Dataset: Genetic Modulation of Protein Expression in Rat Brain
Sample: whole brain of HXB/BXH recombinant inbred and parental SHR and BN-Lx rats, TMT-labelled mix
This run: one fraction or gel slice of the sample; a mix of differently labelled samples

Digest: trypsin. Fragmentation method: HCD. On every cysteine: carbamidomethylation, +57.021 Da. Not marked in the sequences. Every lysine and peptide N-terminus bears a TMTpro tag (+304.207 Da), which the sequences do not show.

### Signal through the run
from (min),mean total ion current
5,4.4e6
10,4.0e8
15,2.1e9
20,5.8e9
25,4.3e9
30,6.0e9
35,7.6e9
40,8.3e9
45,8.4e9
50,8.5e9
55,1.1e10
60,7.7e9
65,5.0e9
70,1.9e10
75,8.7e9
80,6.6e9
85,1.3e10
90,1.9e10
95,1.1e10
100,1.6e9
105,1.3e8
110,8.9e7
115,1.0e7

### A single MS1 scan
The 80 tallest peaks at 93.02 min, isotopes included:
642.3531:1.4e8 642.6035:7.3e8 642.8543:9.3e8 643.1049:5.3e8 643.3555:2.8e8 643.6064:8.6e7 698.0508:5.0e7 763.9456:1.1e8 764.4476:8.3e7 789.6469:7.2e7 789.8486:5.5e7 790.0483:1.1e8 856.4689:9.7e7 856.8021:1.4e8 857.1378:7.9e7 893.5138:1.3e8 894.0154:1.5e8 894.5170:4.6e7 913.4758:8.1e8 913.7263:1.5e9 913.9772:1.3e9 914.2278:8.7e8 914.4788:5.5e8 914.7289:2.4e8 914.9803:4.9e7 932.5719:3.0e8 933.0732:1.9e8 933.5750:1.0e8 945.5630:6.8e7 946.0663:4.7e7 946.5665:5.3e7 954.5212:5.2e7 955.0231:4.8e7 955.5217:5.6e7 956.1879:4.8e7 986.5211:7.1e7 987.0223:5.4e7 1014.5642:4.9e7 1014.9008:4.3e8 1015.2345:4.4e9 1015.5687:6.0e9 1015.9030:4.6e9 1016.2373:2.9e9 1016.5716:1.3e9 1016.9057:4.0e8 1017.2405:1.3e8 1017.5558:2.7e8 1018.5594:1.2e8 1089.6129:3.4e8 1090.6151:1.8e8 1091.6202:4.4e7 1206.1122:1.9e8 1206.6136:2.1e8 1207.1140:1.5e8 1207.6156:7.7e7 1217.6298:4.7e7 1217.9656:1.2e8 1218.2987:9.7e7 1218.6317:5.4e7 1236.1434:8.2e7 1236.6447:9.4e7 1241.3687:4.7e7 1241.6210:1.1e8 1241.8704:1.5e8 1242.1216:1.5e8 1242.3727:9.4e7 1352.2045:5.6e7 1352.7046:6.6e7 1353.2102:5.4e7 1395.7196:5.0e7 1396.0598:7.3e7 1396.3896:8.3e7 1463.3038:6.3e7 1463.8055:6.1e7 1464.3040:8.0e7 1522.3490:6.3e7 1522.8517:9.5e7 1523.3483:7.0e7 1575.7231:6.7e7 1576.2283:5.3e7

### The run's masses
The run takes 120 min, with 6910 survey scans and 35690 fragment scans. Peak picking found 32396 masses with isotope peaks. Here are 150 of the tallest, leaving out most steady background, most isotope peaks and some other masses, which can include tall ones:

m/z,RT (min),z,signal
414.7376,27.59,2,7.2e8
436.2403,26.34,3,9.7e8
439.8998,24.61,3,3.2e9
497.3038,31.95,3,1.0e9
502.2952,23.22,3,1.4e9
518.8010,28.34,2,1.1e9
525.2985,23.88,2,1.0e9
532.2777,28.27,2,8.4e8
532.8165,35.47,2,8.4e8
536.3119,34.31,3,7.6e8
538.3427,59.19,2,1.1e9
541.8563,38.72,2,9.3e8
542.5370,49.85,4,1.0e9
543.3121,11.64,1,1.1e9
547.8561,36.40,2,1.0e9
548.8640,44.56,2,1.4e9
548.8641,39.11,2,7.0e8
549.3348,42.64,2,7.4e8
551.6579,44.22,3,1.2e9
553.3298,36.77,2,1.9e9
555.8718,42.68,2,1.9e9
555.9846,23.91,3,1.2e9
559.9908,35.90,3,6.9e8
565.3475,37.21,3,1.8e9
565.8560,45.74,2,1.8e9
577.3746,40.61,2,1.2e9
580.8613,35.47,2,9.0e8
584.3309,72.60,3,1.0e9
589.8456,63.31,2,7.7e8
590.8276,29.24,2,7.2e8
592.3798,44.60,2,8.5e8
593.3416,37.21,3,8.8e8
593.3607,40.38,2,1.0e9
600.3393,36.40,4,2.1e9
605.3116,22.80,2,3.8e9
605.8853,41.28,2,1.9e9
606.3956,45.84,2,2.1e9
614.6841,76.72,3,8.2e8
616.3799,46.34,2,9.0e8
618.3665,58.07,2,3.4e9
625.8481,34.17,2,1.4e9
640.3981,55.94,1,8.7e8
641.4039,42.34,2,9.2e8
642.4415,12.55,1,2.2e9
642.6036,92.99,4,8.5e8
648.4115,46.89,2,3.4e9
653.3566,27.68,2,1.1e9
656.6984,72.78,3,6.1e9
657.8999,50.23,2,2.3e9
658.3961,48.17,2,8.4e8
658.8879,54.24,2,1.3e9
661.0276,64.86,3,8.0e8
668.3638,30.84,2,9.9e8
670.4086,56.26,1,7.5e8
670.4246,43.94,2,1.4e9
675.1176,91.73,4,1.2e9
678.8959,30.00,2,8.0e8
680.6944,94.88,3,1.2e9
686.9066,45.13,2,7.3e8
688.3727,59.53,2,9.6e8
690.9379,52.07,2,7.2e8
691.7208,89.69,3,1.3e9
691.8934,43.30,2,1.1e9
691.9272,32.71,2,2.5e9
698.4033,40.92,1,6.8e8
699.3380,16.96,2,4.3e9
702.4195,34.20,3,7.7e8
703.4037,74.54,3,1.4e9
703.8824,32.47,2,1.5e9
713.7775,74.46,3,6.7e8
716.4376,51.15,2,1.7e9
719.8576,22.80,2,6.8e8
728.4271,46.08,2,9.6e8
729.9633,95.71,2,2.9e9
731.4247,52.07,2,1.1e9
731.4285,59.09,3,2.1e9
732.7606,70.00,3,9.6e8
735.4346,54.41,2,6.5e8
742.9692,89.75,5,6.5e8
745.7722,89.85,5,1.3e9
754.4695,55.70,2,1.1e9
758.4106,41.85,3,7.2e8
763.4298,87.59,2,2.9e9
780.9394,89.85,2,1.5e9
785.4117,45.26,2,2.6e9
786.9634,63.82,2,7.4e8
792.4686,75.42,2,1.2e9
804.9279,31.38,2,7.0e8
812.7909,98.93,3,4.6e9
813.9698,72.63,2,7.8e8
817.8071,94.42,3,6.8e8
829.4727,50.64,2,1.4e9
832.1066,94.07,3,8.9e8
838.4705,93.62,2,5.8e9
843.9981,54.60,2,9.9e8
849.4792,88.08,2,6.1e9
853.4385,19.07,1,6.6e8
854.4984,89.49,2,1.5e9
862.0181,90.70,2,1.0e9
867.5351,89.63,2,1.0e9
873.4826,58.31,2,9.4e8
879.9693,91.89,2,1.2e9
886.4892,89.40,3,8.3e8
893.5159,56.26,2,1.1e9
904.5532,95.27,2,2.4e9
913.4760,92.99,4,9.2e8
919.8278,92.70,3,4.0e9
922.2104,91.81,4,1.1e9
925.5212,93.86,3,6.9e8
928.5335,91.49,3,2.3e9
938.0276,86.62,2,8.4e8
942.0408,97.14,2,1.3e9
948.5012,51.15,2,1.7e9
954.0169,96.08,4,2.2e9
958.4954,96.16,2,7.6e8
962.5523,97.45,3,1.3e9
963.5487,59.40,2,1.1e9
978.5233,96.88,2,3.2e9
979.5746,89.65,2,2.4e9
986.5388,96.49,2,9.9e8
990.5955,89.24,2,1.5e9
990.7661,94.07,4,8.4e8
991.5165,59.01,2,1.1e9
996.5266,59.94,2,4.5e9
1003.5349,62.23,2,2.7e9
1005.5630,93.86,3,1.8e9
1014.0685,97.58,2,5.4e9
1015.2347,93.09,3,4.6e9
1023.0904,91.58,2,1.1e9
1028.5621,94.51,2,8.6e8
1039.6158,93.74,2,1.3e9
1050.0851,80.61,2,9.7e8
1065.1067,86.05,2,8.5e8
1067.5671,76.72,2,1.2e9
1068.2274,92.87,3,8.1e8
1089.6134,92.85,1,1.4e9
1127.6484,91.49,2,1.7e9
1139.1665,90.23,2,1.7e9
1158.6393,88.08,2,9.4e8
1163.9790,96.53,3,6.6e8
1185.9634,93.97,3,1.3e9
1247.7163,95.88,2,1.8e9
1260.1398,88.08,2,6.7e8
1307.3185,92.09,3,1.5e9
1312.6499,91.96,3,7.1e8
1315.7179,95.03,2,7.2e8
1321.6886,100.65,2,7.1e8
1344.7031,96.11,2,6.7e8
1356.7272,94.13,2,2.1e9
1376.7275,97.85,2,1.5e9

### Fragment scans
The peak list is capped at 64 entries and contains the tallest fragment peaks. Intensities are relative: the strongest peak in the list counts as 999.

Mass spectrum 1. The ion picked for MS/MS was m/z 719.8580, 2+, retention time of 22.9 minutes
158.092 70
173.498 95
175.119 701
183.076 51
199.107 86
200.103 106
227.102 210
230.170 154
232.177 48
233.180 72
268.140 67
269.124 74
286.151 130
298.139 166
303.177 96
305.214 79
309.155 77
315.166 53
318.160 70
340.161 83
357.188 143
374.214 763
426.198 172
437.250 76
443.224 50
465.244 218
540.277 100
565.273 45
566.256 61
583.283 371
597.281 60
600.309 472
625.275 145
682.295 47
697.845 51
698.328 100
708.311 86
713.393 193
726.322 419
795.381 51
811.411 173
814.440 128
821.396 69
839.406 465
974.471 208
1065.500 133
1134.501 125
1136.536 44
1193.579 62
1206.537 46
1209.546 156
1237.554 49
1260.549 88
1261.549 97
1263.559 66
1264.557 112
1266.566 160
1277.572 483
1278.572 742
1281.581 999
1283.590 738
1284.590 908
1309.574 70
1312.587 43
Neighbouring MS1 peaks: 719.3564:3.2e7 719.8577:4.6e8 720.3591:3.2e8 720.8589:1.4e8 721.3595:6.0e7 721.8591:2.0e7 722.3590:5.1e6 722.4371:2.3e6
Identified fragments: y1 +R = 175.12 | y2 +Q = 303.18 | y3 +A = 374.21 | y5 +PE = 600.31 | y6 +L = 713.39 | y7 +T = 814.44 | y8 +C = 974.47 | b1 +C = 465.24 | b2 +C = 625.28 | b3 +T = 726.32 | b4 +L = 839.41 | b6 +PE = 1065.50 | b7 +A = 1136.54 | y1-NH3 = 158.09 | y2-NH3 = 286.15 | y3-NH3 = 357.19 | y5-NH3 = 583.28 | b3-H2O = 708.31 | b4-H2O = 821.40 | a1 = 437.25 | a2 = 597.28 | a3 = 698.33 | a4 = 811.41 | internal PE-CO = 199.11 | internal AQ = 200.10 | internal PE = 227.10 | internal PEA = 298.14 | internal PEAQ = 426.20 | intact tag = 305.21
Peptide candidates: {"CCTLPEAQR": 0.99}

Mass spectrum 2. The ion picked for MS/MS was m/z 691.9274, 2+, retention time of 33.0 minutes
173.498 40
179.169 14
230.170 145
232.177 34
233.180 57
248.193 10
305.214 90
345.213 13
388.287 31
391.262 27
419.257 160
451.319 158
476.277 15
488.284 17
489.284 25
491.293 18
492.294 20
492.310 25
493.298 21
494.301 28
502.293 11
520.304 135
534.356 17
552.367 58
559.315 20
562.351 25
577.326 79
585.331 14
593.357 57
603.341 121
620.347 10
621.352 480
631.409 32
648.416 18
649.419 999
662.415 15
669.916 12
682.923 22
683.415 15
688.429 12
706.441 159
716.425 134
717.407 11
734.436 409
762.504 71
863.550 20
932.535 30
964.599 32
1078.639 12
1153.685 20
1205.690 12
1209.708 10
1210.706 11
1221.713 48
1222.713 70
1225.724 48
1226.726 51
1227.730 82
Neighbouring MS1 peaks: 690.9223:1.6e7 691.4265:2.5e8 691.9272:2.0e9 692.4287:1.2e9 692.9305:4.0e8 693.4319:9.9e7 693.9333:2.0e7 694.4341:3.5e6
Identified fragments: y1 +K = 451.32 | y2 +T = 552.37 | y3 +P = 649.42 | y4 +I = 762.50 | y5 +T = 863.55 | y6 +T = 964.60 | b1 +N = 419.26 | b2 +T = 520.30 | b3 +T = 621.35 | b4 +I = 734.44 | b6 +PT = 932.54 | y2-H2O = 534.36 | y3-H2O = 631.41 | b2-H2O = 502.29 | b3-H2O = 603.34 | b4-H2O = 716.43 | b4-NH3 = 717.41 | a1 = 391.26 | a2 = 492.31 | a3 = 593.36 | a4 = 706.44 | precursor-H2O^2 = 682.92 | precursor-NH3^2 = 683.42 | intact tag = 305.21
Peptide candidates: {"NTTIPTK": 0.99}

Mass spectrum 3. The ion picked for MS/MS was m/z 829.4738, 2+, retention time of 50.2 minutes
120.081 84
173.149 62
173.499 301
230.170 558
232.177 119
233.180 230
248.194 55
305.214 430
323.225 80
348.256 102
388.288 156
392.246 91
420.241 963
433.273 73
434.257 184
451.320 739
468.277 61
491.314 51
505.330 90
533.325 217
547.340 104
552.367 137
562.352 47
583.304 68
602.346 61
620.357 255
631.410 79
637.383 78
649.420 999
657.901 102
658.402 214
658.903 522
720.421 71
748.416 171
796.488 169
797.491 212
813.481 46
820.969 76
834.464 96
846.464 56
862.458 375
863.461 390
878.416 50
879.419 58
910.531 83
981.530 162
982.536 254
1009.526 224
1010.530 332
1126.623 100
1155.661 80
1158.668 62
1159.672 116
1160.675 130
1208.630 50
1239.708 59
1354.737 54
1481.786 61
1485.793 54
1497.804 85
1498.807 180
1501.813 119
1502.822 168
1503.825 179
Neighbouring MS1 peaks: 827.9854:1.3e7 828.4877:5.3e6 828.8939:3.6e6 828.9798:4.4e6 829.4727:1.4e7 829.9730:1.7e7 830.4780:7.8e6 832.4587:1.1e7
Identified fragments: y1 +K = 451.32 | y2 +T = 552.37 | y3 +P = 649.42 | y4 +F = 796.49 | y5 +N = 910.53 | b1 +D = 420.24 | b2 +I = 533.33 | b3 +S = 620.36 | b4 +Q = 748.42 | b5 +N = 862.46 | b6 +F = 1009.53 | y3-H2O = 631.41 | b3-H2O = 602.35 | a1 = 392.25 | a2 = 505.33 | a4 = 720.42 | a5 = 834.46 | a6 = 981.53 | Imm-F = 120.08 | intact tag = 305.21 | b5 13C = 863.46
Peptide candidates: {"DISQNFPTK": 0.99}

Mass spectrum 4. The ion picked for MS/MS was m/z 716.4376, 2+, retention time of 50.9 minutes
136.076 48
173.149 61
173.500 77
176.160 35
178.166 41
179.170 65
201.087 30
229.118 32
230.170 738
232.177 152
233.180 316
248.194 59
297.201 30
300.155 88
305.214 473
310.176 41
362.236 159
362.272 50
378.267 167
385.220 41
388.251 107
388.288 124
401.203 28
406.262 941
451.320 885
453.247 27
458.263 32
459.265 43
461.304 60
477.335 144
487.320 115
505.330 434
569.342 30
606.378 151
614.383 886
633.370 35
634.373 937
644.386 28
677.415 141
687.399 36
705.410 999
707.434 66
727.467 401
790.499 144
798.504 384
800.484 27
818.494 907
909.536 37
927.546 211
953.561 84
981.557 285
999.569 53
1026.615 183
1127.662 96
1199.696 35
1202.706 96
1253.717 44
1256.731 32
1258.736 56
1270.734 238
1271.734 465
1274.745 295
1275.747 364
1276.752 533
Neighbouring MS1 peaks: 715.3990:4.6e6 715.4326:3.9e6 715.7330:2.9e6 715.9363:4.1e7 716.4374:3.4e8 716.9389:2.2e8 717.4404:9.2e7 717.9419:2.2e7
Identified fragments: y1 +K = 451.32 | y2 +Y = 614.38 | y3 +L = 727.47 | y4 +A = 798.50 | y5 +E = 927.55 | y6 +V = 1026.62 | b1 +T = 406.26 | b2 +V = 505.33 | b3 +E = 634.37 | b4 +A = 705.41 | b5 +L = 818.49 | b6 +Y = 981.56 | y5-H2O = 909.54 | b2-H2O = 487.32 | b4-H2O = 687.40 | b5-H2O = 800.48 | a1 = 378.27 | a2 = 477.34 | a3 = 606.38 | a4 = 677.42 | a5 = 790.50 | a6 = 953.56 | precursor-H2O^2 = 707.43 | internal EA = 201.09 | internal VE = 229.12 | internal VEA = 300.16 | Imm-Y = 136.08 | intact tag = 305.21
Peptide candidates: {"TVEALYK": 0.99}

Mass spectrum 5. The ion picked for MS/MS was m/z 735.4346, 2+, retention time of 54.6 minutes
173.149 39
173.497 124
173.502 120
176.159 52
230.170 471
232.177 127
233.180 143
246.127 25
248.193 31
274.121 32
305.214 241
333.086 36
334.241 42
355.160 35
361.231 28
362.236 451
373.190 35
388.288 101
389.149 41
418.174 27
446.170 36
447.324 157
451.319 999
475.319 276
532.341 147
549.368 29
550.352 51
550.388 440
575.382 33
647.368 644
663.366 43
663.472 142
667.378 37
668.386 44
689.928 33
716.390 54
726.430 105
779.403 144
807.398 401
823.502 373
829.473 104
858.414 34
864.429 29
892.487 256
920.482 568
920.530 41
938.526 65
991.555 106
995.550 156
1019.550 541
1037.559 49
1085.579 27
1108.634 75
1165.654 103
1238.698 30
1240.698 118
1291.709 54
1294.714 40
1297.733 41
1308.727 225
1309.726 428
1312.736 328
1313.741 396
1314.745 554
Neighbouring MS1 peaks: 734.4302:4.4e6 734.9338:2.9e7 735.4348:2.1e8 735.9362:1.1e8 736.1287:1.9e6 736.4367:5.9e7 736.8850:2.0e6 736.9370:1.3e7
Identified fragments: y1 +K = 451.32 | y2 +V = 550.39 | y3 +L = 663.47 | y4 +C = 823.50 | y5 +D = 938.53 | y6 +G = 995.55 | y7 +L = 1108.63 | b1 +G = 362.24 | b2 +L = 475.32 | b3 +G = 532.34 | b4 +D = 647.37 | b5 +C = 807.40 | b6 +L = 920.48 | b7 +V = 1019.55 | a1 = 334.24 | a2 = 447.32 | a5 = 779.40 | a6 = 892.49 | a7 = 991.56 | precursor-H2O^2 = 726.43 | internal CL-CO = 246.13 | internal CL = 274.12 | internal GDC = 333.09 | internal CLV = 373.19 | internal DCL = 389.15 | internal LGDC = 446.17 | intact tag = 305.21
Peptide candidates: {"GLGDCLVK": 0.99}

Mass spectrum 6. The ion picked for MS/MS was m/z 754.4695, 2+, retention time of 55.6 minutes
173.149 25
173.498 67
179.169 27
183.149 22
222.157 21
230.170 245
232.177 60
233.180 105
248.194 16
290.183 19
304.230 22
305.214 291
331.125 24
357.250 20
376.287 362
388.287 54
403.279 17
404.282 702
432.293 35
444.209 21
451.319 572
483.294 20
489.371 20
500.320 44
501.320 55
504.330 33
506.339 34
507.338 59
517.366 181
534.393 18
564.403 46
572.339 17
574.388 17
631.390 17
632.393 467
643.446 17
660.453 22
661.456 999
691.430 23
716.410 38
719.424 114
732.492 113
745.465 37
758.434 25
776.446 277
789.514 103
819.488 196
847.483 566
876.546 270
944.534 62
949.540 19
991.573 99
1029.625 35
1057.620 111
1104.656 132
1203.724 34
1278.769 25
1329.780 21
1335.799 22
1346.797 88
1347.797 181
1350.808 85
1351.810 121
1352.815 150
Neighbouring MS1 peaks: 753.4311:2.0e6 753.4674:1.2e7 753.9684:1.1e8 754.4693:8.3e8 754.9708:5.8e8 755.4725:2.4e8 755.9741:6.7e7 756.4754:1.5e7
Identified fragments: y1 +K = 451.32 | y2 +I = 564.40 | y3 +P = 661.46 | y4 +A = 732.49 | y5 +G = 789.51 | y6 +S = 876.55 | y7 +D = 991.57 | y8 +L = 1104.66 | b1 +V = 404.28 | b2 +L = 517.37 | b3 +D = 632.39 | b4 +S = 719.42 | b5 +G = 776.45 | b6 +A = 847.48 | b7 +P = 944.53 | b8 +I = 1057.62 | y3-H2O = 643.45 | b5-H2O = 758.43 | a1 = 376.29 | a2 = 489.37 | a4 = 691.43 | a6 = 819.49 | a8 = 1029.63 | precursor-H2O^2 = 745.47 | internal DSGA = 331.13 | intact tag = 305.21
Peptide candidates: {"VLDSGAPIK": 0.99}

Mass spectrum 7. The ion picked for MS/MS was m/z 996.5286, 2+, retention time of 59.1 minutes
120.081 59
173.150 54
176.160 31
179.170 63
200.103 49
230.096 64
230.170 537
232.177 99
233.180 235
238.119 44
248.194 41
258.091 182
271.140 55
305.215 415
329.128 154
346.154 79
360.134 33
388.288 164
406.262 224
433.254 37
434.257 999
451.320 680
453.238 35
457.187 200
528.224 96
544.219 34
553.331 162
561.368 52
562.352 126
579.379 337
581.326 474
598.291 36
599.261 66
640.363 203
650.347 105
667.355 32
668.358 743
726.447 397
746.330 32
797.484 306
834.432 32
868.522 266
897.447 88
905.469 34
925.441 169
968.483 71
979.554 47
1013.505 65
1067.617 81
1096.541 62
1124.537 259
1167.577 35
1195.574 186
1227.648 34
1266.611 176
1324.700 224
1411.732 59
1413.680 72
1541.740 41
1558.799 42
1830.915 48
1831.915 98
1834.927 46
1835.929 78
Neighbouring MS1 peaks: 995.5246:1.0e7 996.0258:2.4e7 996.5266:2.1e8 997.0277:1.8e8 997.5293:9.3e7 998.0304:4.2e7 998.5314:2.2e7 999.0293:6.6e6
Identified fragments: y1 +K = 451.32 | y2 +Q = 579.38 | y3 +F = 726.45 | y4 +A = 797.48 | y5 +A = 868.52 | y7 +AQ = 1067.62 | y8 +C = 1227.65 | y9 +P = 1324.70 | y10 +S = 1411.73 | y11 +F = 1558.80 | b1 +E = 434.26 | b2 +F = 581.33 | b3 +S = 668.36 | b5 +PC = 925.44 | b7 +AQ = 1124.54 | b8 +A = 1195.57 | b9 +A = 1266.61 | b10 +F = 1413.68 | b11 +Q = 1541.74 | y2-H2O = 561.37 | y2-NH3 = 562.35 | y6-NH3 = 979.55 | b3-H2O = 650.35 | a1 = 406.26 | a2 = 553.33 | a3 = 640.36 | a5 = 897.45 | a7 = 1096.54 | a8 = 1167.58 | internal AQ = 200.10 | internal PC-CO = 230.10 | internal PC = 258.09 | internal AQA = 271.14 | internal PCA = 329.13 | internal CAQ = 360.13 | internal PCAQ = 457.19 | internal PCAQA = 528.22 | internal PCAQAA = 599.26 | Imm-F = 120.08 | intact tag = 305.22
Peptide candidates: {"EFSPCAQAAFQK": 0.99}

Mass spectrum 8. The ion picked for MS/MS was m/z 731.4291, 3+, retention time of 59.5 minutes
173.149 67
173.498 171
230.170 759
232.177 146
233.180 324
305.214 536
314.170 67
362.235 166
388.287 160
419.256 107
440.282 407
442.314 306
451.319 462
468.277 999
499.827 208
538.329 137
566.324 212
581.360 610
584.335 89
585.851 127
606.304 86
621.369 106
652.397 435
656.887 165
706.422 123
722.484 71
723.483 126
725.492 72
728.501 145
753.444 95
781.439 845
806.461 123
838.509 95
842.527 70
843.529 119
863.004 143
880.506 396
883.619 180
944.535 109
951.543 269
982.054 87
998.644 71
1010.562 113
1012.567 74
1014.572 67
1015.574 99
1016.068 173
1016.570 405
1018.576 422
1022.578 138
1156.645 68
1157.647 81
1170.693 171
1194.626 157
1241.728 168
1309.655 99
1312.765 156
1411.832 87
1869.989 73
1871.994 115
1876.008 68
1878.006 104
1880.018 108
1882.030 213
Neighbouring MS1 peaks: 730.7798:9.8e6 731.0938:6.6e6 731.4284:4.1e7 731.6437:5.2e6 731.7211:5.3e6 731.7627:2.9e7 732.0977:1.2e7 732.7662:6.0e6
Identified fragments: y1 +K = 451.32 | y2 +K = 883.62 | y2^2 = 442.31 | y3 +D = 998.64 | y3^2 = 499.83 | y5 +GD = 1170.69 | y5^2 = 585.85 | y6 +A = 1241.73 | y6^2 = 621.37 | y7 +A = 1312.77 | y7^2 = 656.89 | y8 +V = 1411.83 | y8^2 = 706.42 | y10^2 +AE = 806.46 | y11^2 +L = 863.00 | b1 +Y = 468.28 | b2 +L = 581.36 | b3 +A = 652.40 | b4 +E = 781.44 | b5 +V = 880.51 | b6 +A = 951.54 | b7 +A = 1022.58 | b9 +GD = 1194.63 | b10 +D = 1309.66 | a1 = 440.28 | a4 = 753.44 | internal LAE = 314.17 | intact tag = 305.21
Peptide candidates: {"YLAEVAAGDDKK": 0.99}

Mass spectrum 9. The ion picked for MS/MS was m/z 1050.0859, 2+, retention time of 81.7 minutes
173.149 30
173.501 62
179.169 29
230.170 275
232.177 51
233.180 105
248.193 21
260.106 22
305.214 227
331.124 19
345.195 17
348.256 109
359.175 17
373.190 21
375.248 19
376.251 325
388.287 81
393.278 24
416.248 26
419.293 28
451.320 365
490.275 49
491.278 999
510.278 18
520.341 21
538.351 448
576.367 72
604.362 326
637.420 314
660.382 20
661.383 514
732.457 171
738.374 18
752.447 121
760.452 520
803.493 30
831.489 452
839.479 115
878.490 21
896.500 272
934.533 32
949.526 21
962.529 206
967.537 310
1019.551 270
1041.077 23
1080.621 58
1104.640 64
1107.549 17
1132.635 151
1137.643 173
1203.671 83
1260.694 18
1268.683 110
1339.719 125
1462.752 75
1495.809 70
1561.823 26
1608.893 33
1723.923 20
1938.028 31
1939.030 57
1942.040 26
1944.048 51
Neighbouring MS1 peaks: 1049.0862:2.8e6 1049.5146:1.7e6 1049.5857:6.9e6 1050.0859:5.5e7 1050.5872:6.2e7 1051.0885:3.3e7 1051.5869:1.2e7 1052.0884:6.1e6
Identified fragments: y1 +K = 451.32 | y2 +S = 538.35 | y3 +V = 637.42 | y4 +D = 752.45 | y5 +S = 839.48 | y6 +G = 896.50 | y7 +A = 967.54 | y8 +I = 1080.62 | y9 +G = 1137.64 | y10 +M = 1268.68 | y11 +A = 1339.72 | y13 +GV = 1495.81 | y14 +I = 1608.89 | y15 +D = 1723.92 | b1 +A = 376.25 | b2 +D = 491.28 | b3 +I = 604.36 | b4 +G = 661.38 | b5 +V = 760.45 | b6 +A = 831.49 | b7 +M = 962.53 | b8 +G = 1019.55 | b9 +I = 1132.64 | b10 +A = 1203.67 | b11 +G = 1260.69 | b13 +SD = 1462.75 | b14 +V = 1561.82 | y2-H2O = 520.34 | y6-H2O = 878.49 | y7-H2O = 949.53 | a1 = 348.26 | a3 = 576.37 | a5 = 732.46 | a6 = 803.49 | a7 = 934.53 | a9 = 1104.64 | precursor-H2O^2 = 1041.08 | internal AMG = 260.11 | internal AGSD = 331.12 | internal GVAM = 359.18 | internal AMGI = 373.19 | intact tag = 305.21
Peptide candidates: {"ADIGVAMGIAGSDVSK": 0.99}

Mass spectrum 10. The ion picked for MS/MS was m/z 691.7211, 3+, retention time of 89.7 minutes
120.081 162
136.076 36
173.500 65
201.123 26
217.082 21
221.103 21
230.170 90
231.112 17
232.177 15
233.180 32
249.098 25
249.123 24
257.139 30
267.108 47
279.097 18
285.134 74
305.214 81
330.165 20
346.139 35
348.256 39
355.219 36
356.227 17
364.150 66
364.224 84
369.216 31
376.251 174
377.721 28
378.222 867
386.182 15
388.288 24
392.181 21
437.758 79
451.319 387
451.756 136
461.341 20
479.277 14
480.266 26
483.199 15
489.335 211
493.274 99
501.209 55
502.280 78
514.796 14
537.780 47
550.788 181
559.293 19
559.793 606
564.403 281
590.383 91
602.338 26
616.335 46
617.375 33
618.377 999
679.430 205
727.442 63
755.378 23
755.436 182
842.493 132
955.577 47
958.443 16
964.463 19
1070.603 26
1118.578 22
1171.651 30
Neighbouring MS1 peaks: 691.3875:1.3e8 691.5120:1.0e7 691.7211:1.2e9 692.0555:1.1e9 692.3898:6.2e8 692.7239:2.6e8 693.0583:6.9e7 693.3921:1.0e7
Identified fragments: y1 +K = 451.32 | y2 +I = 564.40 | y3 +D = 679.43 | y4 +Y = 842.49 | y5 +L = 955.58 | y6 +D = 1070.60 | y7 +T = 1171.65 | b1 +A = 376.25 | b2 +L = 489.34 | b3 +E = 618.38 | b4 +H = 755.44 | b4^2 = 378.22 | b5^2 +F = 451.76 | b6^2 +T = 502.28 | b7 +D = 1118.58 | b7^2 = 559.79 | b8^2 +L = 616.34 | b10^2 +YD = 755.38 | b4-H2O^2 = 369.22 | b6-H2O^2 = 493.27 | b7-H2O^2 = 550.79 | a1 = 348.26 | a2 = 461.34 | a3 = 590.38 | a4 = 727.44 | internal TD = 217.08 | internal FT-H2O = 231.11 | internal EH-H2O = 249.10 | internal FT = 249.12 | internal HF-CO = 257.14 | internal EH = 267.11 | internal YD = 279.10 | internal HF = 285.13 | internal TDL = 330.17 | internal FTD-H2O = 346.14 | internal FTD = 364.15 | internal HFT = 386.18 | internal DLY = 392.18 | internal HFTD = 501.21 | Imm-F = 120.08 | Imm-Y = 136.08 | intact tag = 305.21
Peptide candidates: {"ALEHFTDLYDIK": 0.99}

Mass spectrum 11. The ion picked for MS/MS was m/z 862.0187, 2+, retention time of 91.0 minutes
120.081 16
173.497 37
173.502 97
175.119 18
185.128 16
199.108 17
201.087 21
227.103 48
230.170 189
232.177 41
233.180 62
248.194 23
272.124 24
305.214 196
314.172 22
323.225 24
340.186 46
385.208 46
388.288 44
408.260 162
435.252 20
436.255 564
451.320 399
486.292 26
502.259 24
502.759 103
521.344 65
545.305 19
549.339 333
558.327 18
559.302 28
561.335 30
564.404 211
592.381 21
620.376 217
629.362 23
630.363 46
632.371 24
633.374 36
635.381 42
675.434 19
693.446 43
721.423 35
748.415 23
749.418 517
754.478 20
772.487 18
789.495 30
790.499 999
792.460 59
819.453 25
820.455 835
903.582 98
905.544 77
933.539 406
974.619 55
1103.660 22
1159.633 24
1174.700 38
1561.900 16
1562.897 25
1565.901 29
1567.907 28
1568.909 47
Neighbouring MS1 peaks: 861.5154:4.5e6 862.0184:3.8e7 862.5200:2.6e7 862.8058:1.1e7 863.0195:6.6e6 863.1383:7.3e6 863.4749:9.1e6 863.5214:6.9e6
Identified fragments: y1 +K = 451.32 | y2 +L = 564.40 | y3 +E = 693.45 | y4 +P = 790.50 | y5 +I = 903.58 | y6 +A = 974.62 | y7 +E = 1103.66 | y8 +A = 1174.70 | b1 +M = 436.26 | b2 +I = 549.34 | b3 +A = 620.38 | b4 +E = 749.42 | b5 +A = 820.46 | b6 +I = 933.54 | b8 +PE = 1159.63 | y3-H2O = 675.43 | y4-H2O = 772.49 | a1 = 408.26 | a2 = 521.34 | a3 = 592.38 | a4 = 721.42 | a5 = 792.46 | a6 = 905.54 | internal IA = 185.13 | internal PE-CO = 199.11 | internal AE = 201.09 | internal PE = 227.10 | internal AEA = 272.12 | internal IAE = 314.17 | internal IPE = 340.19 | internal IAEA = 385.21 | intact tag = 305.21
Peptide candidates: {"MIAEAIPELK": 0.99}

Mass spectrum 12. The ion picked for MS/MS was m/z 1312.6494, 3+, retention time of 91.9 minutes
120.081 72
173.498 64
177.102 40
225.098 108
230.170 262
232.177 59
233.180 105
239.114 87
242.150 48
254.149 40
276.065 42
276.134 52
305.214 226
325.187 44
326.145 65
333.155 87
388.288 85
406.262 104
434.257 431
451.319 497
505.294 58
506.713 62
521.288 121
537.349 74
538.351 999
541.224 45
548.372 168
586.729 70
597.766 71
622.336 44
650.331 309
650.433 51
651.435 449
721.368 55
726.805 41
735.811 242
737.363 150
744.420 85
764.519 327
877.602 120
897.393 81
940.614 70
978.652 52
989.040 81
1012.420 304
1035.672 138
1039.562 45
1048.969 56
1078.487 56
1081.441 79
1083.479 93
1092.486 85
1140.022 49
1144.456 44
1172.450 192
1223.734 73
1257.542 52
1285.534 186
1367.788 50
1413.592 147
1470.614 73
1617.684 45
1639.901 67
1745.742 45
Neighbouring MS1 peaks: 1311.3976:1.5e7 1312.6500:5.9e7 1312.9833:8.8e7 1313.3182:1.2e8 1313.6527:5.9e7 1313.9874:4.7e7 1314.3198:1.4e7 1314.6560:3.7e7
Identified fragments: y1 +K = 451.32 | y2 +S = 538.35 | y3 +I = 651.44 | y4 +L = 764.52 | y5 +L = 877.60 | y6 +T = 978.65 | y7 +G = 1035.67 | y9 +GM = 1223.73 | y11 +GS = 1367.79 | y15 = 1639.90 | y18^2 +HSL = 989.04 | y19^2 +T = 1039.56 | b1 +E = 434.26 | b2 +S = 521.29 | b3 +E = 650.33 | b4 +S = 737.36 | b5 +C = 897.39 | b6 +D = 1012.42 | b7 +C = 1172.45 | b8 +L = 1285.53 | b9 +Q = 1413.59 | b10 +G = 1470.61 | b11 +F = 1617.68 | b12 +Q = 1745.74 | b15^2 +LTH = 1048.97 | b16^2 +S = 1092.49 | b16-H2O^2 = 1083.48 | b17-H2O^2 = 1140.02 | a1 = 406.26 | a3 = 622.34 | a7 = 1144.46 | a8 = 1257.54 | internal HS = 225.10 | internal TH = 239.11 | internal LQ = 242.15 | internal CD = 276.07 | internal FQ = 276.13 | internal THS = 326.15 | internal QGF = 333.16 | Imm-F = 120.08 | intact tag = 305.21
Peptide candidates: {"ESESCDCLQGFQLTHSLGGGTGSGMGTLLISK": 0.99}

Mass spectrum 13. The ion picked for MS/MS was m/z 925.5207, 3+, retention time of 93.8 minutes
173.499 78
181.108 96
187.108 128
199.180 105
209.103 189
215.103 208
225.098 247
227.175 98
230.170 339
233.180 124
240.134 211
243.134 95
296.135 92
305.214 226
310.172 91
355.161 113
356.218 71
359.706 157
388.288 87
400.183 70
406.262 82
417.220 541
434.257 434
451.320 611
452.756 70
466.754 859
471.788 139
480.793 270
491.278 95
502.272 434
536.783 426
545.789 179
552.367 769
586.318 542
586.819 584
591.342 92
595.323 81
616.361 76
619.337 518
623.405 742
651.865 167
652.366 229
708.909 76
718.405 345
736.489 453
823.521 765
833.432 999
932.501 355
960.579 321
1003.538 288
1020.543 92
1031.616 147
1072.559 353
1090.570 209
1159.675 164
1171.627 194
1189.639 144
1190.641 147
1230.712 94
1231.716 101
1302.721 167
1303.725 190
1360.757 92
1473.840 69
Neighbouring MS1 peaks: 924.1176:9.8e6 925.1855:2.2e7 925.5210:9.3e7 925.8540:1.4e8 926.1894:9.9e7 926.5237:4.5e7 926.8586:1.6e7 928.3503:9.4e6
Identified fragments: y1 +K = 451.32 | y2 +T = 552.37 | y3 +A = 623.41 | y4 +L = 736.49 | y5 +S = 823.52 | y6 +H = 960.58 | y6^2 = 480.79 | y7 +A = 1031.62 | y9 +GA = 1159.68 | y10 +A = 1230.71 | b1 +E = 434.26 | b2 +G = 491.28 | b3 +Q = 619.34 | b4 +V = 718.41 | b5 +D = 833.43 | b6 +V = 932.50 | b7 +A = 1003.54 | b8 +S = 1090.57 | b9 +V = 1189.64 | b10 +L = 1302.72 | y6-H2O^2 = 471.79 | b8-H2O = 1072.56 | b9-H2O = 1171.63 | a1 = 406.26 | a3 = 591.34 | internal AH-CO = 181.11 | internal SV = 187.11 | internal LL-CO = 199.18 | internal AH = 209.10 | internal VD = 215.10 | internal HS = 225.10 | internal LL = 227.18 | internal LE = 243.13 | internal AHS = 296.14 | internal LLE = 356.22 | internal GQVD = 400.18 | intact tag = 305.21 | b9 13C = 1190.64 | y10 13C = 1231.72 | b10 13C = 1303.73
Peptide candidates: {"EGQVDVASVLLEAGAAHSLATK": 0.99}

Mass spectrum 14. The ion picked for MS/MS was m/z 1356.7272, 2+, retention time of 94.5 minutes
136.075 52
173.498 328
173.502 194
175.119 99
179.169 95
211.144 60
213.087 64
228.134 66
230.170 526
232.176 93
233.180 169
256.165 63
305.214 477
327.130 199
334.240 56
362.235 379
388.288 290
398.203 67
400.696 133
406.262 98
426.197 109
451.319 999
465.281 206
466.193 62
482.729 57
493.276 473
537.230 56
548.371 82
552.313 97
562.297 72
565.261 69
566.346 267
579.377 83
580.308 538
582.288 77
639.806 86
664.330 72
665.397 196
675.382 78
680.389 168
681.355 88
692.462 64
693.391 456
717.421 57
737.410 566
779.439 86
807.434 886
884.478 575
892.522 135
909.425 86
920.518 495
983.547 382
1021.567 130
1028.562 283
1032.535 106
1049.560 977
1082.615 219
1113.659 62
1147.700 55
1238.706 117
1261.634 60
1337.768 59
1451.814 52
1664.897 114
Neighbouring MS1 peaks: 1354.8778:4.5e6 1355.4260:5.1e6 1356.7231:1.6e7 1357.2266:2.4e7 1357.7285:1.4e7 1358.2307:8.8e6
Identified fragments: y1 +K = 451.32 | y2 +D = 566.35 | y3 +N = 680.39 | y4 +G = 737.41 | y5 +F = 884.48 | y6 +V = 983.55 | y7 +V = 1082.62 | y9 +GV = 1238.71 | y10 +V = 1337.77 | y11 +N = 1451.81 | b1 +G = 362.24 | b2 +M = 493.28 | b3 +S = 580.31 | b4 +L = 693.39 | b5 +N = 807.43 | b6 +L = 920.52 | b7 +E = 1049.56 | b9 +PD = 1261.63 | b3-H2O = 562.30 | b4-H2O = 675.38 | b7-NH3 = 1032.54 | a1 = 334.24 | a2 = 465.28 | a3 = 552.31 | a4 = 665.40 | a5 = 779.44 | a6 = 892.52 | a7 = 1021.57 | internal PD = 213.09 | internal LN = 228.13 | internal VGV = 256.17 | internal PDN = 327.13 | internal PDNV = 426.20 | internal PDNVGV = 582.29 | intact tag = 305.21
Peptide candidates: {"GMSLNLEPDNVGVVVFGNDK": 0.99}

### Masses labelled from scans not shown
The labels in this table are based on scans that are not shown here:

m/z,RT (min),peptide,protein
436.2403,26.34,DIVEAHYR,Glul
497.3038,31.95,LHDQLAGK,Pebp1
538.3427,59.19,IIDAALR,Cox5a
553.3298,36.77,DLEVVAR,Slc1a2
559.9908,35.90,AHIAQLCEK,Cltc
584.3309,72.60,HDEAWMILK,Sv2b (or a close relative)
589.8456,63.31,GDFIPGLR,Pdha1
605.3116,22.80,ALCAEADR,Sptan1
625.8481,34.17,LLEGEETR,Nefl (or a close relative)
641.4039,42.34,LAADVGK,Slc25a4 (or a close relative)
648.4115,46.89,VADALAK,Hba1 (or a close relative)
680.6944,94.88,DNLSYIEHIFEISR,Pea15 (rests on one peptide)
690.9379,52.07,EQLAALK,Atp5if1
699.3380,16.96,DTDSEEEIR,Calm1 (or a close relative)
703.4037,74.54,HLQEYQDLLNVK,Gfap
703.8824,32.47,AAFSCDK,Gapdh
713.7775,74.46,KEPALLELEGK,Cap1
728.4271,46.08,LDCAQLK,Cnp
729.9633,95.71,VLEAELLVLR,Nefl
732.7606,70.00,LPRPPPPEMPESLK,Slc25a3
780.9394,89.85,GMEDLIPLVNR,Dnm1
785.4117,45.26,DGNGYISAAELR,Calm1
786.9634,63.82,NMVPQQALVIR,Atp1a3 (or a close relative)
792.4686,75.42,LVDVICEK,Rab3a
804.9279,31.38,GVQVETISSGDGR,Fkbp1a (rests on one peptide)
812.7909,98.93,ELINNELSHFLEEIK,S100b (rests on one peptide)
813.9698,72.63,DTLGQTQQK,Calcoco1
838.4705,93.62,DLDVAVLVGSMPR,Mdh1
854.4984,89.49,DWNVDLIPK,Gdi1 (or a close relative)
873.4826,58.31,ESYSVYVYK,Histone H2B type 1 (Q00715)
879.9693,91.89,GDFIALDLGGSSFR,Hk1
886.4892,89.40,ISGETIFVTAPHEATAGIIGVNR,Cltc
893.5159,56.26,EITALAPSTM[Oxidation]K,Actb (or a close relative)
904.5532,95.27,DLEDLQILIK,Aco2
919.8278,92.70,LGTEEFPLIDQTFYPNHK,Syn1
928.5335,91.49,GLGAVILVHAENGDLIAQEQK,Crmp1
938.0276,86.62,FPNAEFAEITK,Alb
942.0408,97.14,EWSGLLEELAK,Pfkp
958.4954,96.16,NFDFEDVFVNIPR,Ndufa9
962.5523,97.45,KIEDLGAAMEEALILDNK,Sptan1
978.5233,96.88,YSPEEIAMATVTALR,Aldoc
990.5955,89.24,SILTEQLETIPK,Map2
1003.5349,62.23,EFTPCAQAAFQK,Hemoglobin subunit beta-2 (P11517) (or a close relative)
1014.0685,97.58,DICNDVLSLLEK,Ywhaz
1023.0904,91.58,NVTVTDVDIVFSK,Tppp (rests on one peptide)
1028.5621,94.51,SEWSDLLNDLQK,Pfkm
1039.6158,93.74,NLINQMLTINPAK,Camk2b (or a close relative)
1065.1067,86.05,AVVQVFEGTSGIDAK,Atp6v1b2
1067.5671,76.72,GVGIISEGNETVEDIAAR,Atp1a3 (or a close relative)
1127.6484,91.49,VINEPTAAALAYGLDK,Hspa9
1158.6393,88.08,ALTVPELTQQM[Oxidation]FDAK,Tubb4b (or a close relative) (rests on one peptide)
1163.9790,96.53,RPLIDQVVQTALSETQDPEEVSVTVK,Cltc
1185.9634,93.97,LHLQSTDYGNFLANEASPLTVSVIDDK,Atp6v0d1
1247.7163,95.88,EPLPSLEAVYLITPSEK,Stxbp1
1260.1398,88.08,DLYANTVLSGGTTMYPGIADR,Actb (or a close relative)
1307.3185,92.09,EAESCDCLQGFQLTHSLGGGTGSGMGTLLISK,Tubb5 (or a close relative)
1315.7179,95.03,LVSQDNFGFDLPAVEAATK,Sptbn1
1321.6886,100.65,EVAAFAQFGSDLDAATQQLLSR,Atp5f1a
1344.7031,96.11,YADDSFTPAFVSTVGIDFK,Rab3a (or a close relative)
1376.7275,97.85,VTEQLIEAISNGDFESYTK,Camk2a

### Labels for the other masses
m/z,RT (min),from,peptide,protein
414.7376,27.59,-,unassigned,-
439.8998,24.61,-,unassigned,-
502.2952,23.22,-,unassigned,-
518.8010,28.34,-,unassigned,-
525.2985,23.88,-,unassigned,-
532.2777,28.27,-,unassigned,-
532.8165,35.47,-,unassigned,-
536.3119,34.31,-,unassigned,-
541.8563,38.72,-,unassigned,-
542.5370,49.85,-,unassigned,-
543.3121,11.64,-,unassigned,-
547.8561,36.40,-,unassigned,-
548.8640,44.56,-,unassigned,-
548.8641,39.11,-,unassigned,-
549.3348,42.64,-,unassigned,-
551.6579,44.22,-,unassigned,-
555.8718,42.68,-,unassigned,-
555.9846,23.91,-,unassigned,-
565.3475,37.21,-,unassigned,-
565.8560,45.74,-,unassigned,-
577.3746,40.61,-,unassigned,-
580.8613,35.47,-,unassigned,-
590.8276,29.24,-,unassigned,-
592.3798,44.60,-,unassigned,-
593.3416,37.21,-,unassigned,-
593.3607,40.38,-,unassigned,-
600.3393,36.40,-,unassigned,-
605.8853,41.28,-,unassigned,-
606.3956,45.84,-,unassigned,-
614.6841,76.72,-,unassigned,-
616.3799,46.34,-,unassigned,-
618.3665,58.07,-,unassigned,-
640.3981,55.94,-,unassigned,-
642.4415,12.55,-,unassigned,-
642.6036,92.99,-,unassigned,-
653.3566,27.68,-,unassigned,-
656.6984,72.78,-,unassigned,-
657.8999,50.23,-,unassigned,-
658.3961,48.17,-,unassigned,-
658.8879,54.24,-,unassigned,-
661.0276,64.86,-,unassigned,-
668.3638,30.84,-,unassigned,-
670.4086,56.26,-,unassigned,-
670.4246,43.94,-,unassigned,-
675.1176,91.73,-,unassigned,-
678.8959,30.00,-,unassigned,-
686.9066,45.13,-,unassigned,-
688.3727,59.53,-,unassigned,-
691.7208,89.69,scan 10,ALEHFTDLYDIK,Cltc
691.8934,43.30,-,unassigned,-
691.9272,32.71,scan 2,NTTIPTK,Hspa8 (or a close relative)
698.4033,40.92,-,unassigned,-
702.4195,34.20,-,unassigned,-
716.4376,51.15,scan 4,TVEALYK,Slc25a3
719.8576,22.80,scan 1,CCTLPEAQR,Alb
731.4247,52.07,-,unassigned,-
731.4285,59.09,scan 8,YLAEVAAGDDKK,Ywhaz
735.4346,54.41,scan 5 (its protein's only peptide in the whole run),GLGDCLVK,Slc25a5 (rests on one peptide)
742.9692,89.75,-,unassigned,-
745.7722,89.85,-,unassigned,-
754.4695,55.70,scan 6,VLDSGAPIK,Atp5f1b
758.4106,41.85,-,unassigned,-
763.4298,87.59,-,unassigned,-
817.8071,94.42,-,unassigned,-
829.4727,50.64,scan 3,DISQNFPTK,Uggt1
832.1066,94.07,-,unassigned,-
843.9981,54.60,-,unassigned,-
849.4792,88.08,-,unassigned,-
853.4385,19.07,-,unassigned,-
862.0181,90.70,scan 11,MIAEAIPELK,Mdh2
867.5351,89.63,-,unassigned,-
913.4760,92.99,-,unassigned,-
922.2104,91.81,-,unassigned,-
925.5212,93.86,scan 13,EGQVDVASVLLEAGAAHSLATK,Ank2
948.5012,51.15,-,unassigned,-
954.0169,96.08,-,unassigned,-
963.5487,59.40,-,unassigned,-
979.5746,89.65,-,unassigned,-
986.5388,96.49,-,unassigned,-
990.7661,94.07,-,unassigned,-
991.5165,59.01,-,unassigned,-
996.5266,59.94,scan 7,EFSPCAQAAFQK,a variant or close relative of Hemoglobin subunit beta-2 (P11517)
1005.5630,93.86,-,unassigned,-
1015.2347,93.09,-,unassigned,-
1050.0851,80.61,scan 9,ADIGVAMGIAGSDVSK,Atp1a3
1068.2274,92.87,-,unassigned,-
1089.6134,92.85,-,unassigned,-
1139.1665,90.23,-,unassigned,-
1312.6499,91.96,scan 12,ESESCDCLQGFQLTHSLGGGTGSGMGTLLISK,Tubb2a (or a close relative)
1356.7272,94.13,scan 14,GMSLNLEPDNVGVVVFGNDK,Atp5f1a

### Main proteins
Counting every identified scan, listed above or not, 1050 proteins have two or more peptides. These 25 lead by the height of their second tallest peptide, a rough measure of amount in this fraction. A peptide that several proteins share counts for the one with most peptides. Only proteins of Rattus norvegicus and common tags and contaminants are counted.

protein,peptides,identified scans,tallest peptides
"Malate dehydrogenase, cytoplasmic (Mdh1, O88989)",4,24,5.8e9 2.9e9 2.3e8
Hemoglobin subunit beta-2 (P11517),7,64,4.5e9 2.7e9 1.0e8
"Calmodulin-1 (Calm1, P0DP29)",4,41,4.3e9 2.6e9 3.6e7
"14-3-3 protein zeta/delta (Ywhaz, P63102)",5,18,5.4e9 2.1e9 1.4e8
"Neurofilament light polypeptide (Nefl, P19527)",7,21,2.9e9 1.4e9 3.1e7
"Spectrin alpha chain, non-erythrocytic 1 (Sptan1, P16086)",30,83,3.8e9 1.3e9 6.0e8
"Actin, cytoplasmic 1 (Actb, P60711) (or a close relative)",7,60,2.1e9 1.1e9 8.3e8
"Sodium/potassium-transporting ATPase subunit alpha-3 (Atp1a3, P06687)",14,107,1.2e9 9.7e8 7.4e8
"Solute carrier family 25 member 3 (Slc25a3, P16036)",2,34,1.7e9 9.6e8
"2',3'-cyclic-nucleotide 3'-phosphodiesterase (Cnp, P13233)",5,27,1.5e9 9.6e8 1.3e8
"Albumin (Alb, P02770)",7,62,1.8e9 8.4e8 6.8e8
"Clathrin heavy chain 1 (Cltc, P11442)",16,52,1.3e9 8.3e8 6.9e8
"ATP synthase F(1) complex subunit alpha, mitochondrial (Atp5f1a, P15999)",4,41,2.1e9 7.1e8 3.0e8
"Ras-related protein Rab-3A (Rab3a, P63012)",4,26,1.2e9 6.7e8 5.5e8
"Dihydropyrimidinase-related protein 2 (Dpysl2, A0A8I6ANE0)",6,57,1.9e9 6.4e8 3.8e8
"Plasma membrane calcium-transporting ATPase 2 (Atp2b2, P11506)",6,22,6.6e8 6.2e8 8.1e7
"Microtubule-associated protein 2 (Map2, P15146)",16,41,1.5e9 6.0e8 6.0e8
"Dynamin-1 (Dnm1, P21575)",6,29,1.5e9 6.0e8 3.2e8
"Spectrin beta chain (Sptbn1, A6JQC5)",16,53,7.2e8 5.8e8 3.8e8
"Malate dehydrogenase, mitochondrial (Mdh2, P04636)",3,14,1.0e9 5.7e8 7.1e7
"Glutamine synthetase (Glul, P09606)",5,11,9.7e8 5.6e8 2.8e8
"Syntaxin-binding protein 1 (Stxbp1, P61765)",7,21,1.8e9 4.9e8 1.6e8
"Rab GDP dissociation inhibitor alpha (Gdi1, P50398)",3,23,1.5e9 4.8e8 4.9e7
"Neurofilament medium polypeptide (Nefm, P12839)",9,17,4.9e8 4.3e8 1.9e8
"Hexokinase-1 (Hk1, P05708)",9,34,1.2e9 4.1e8 2.8e8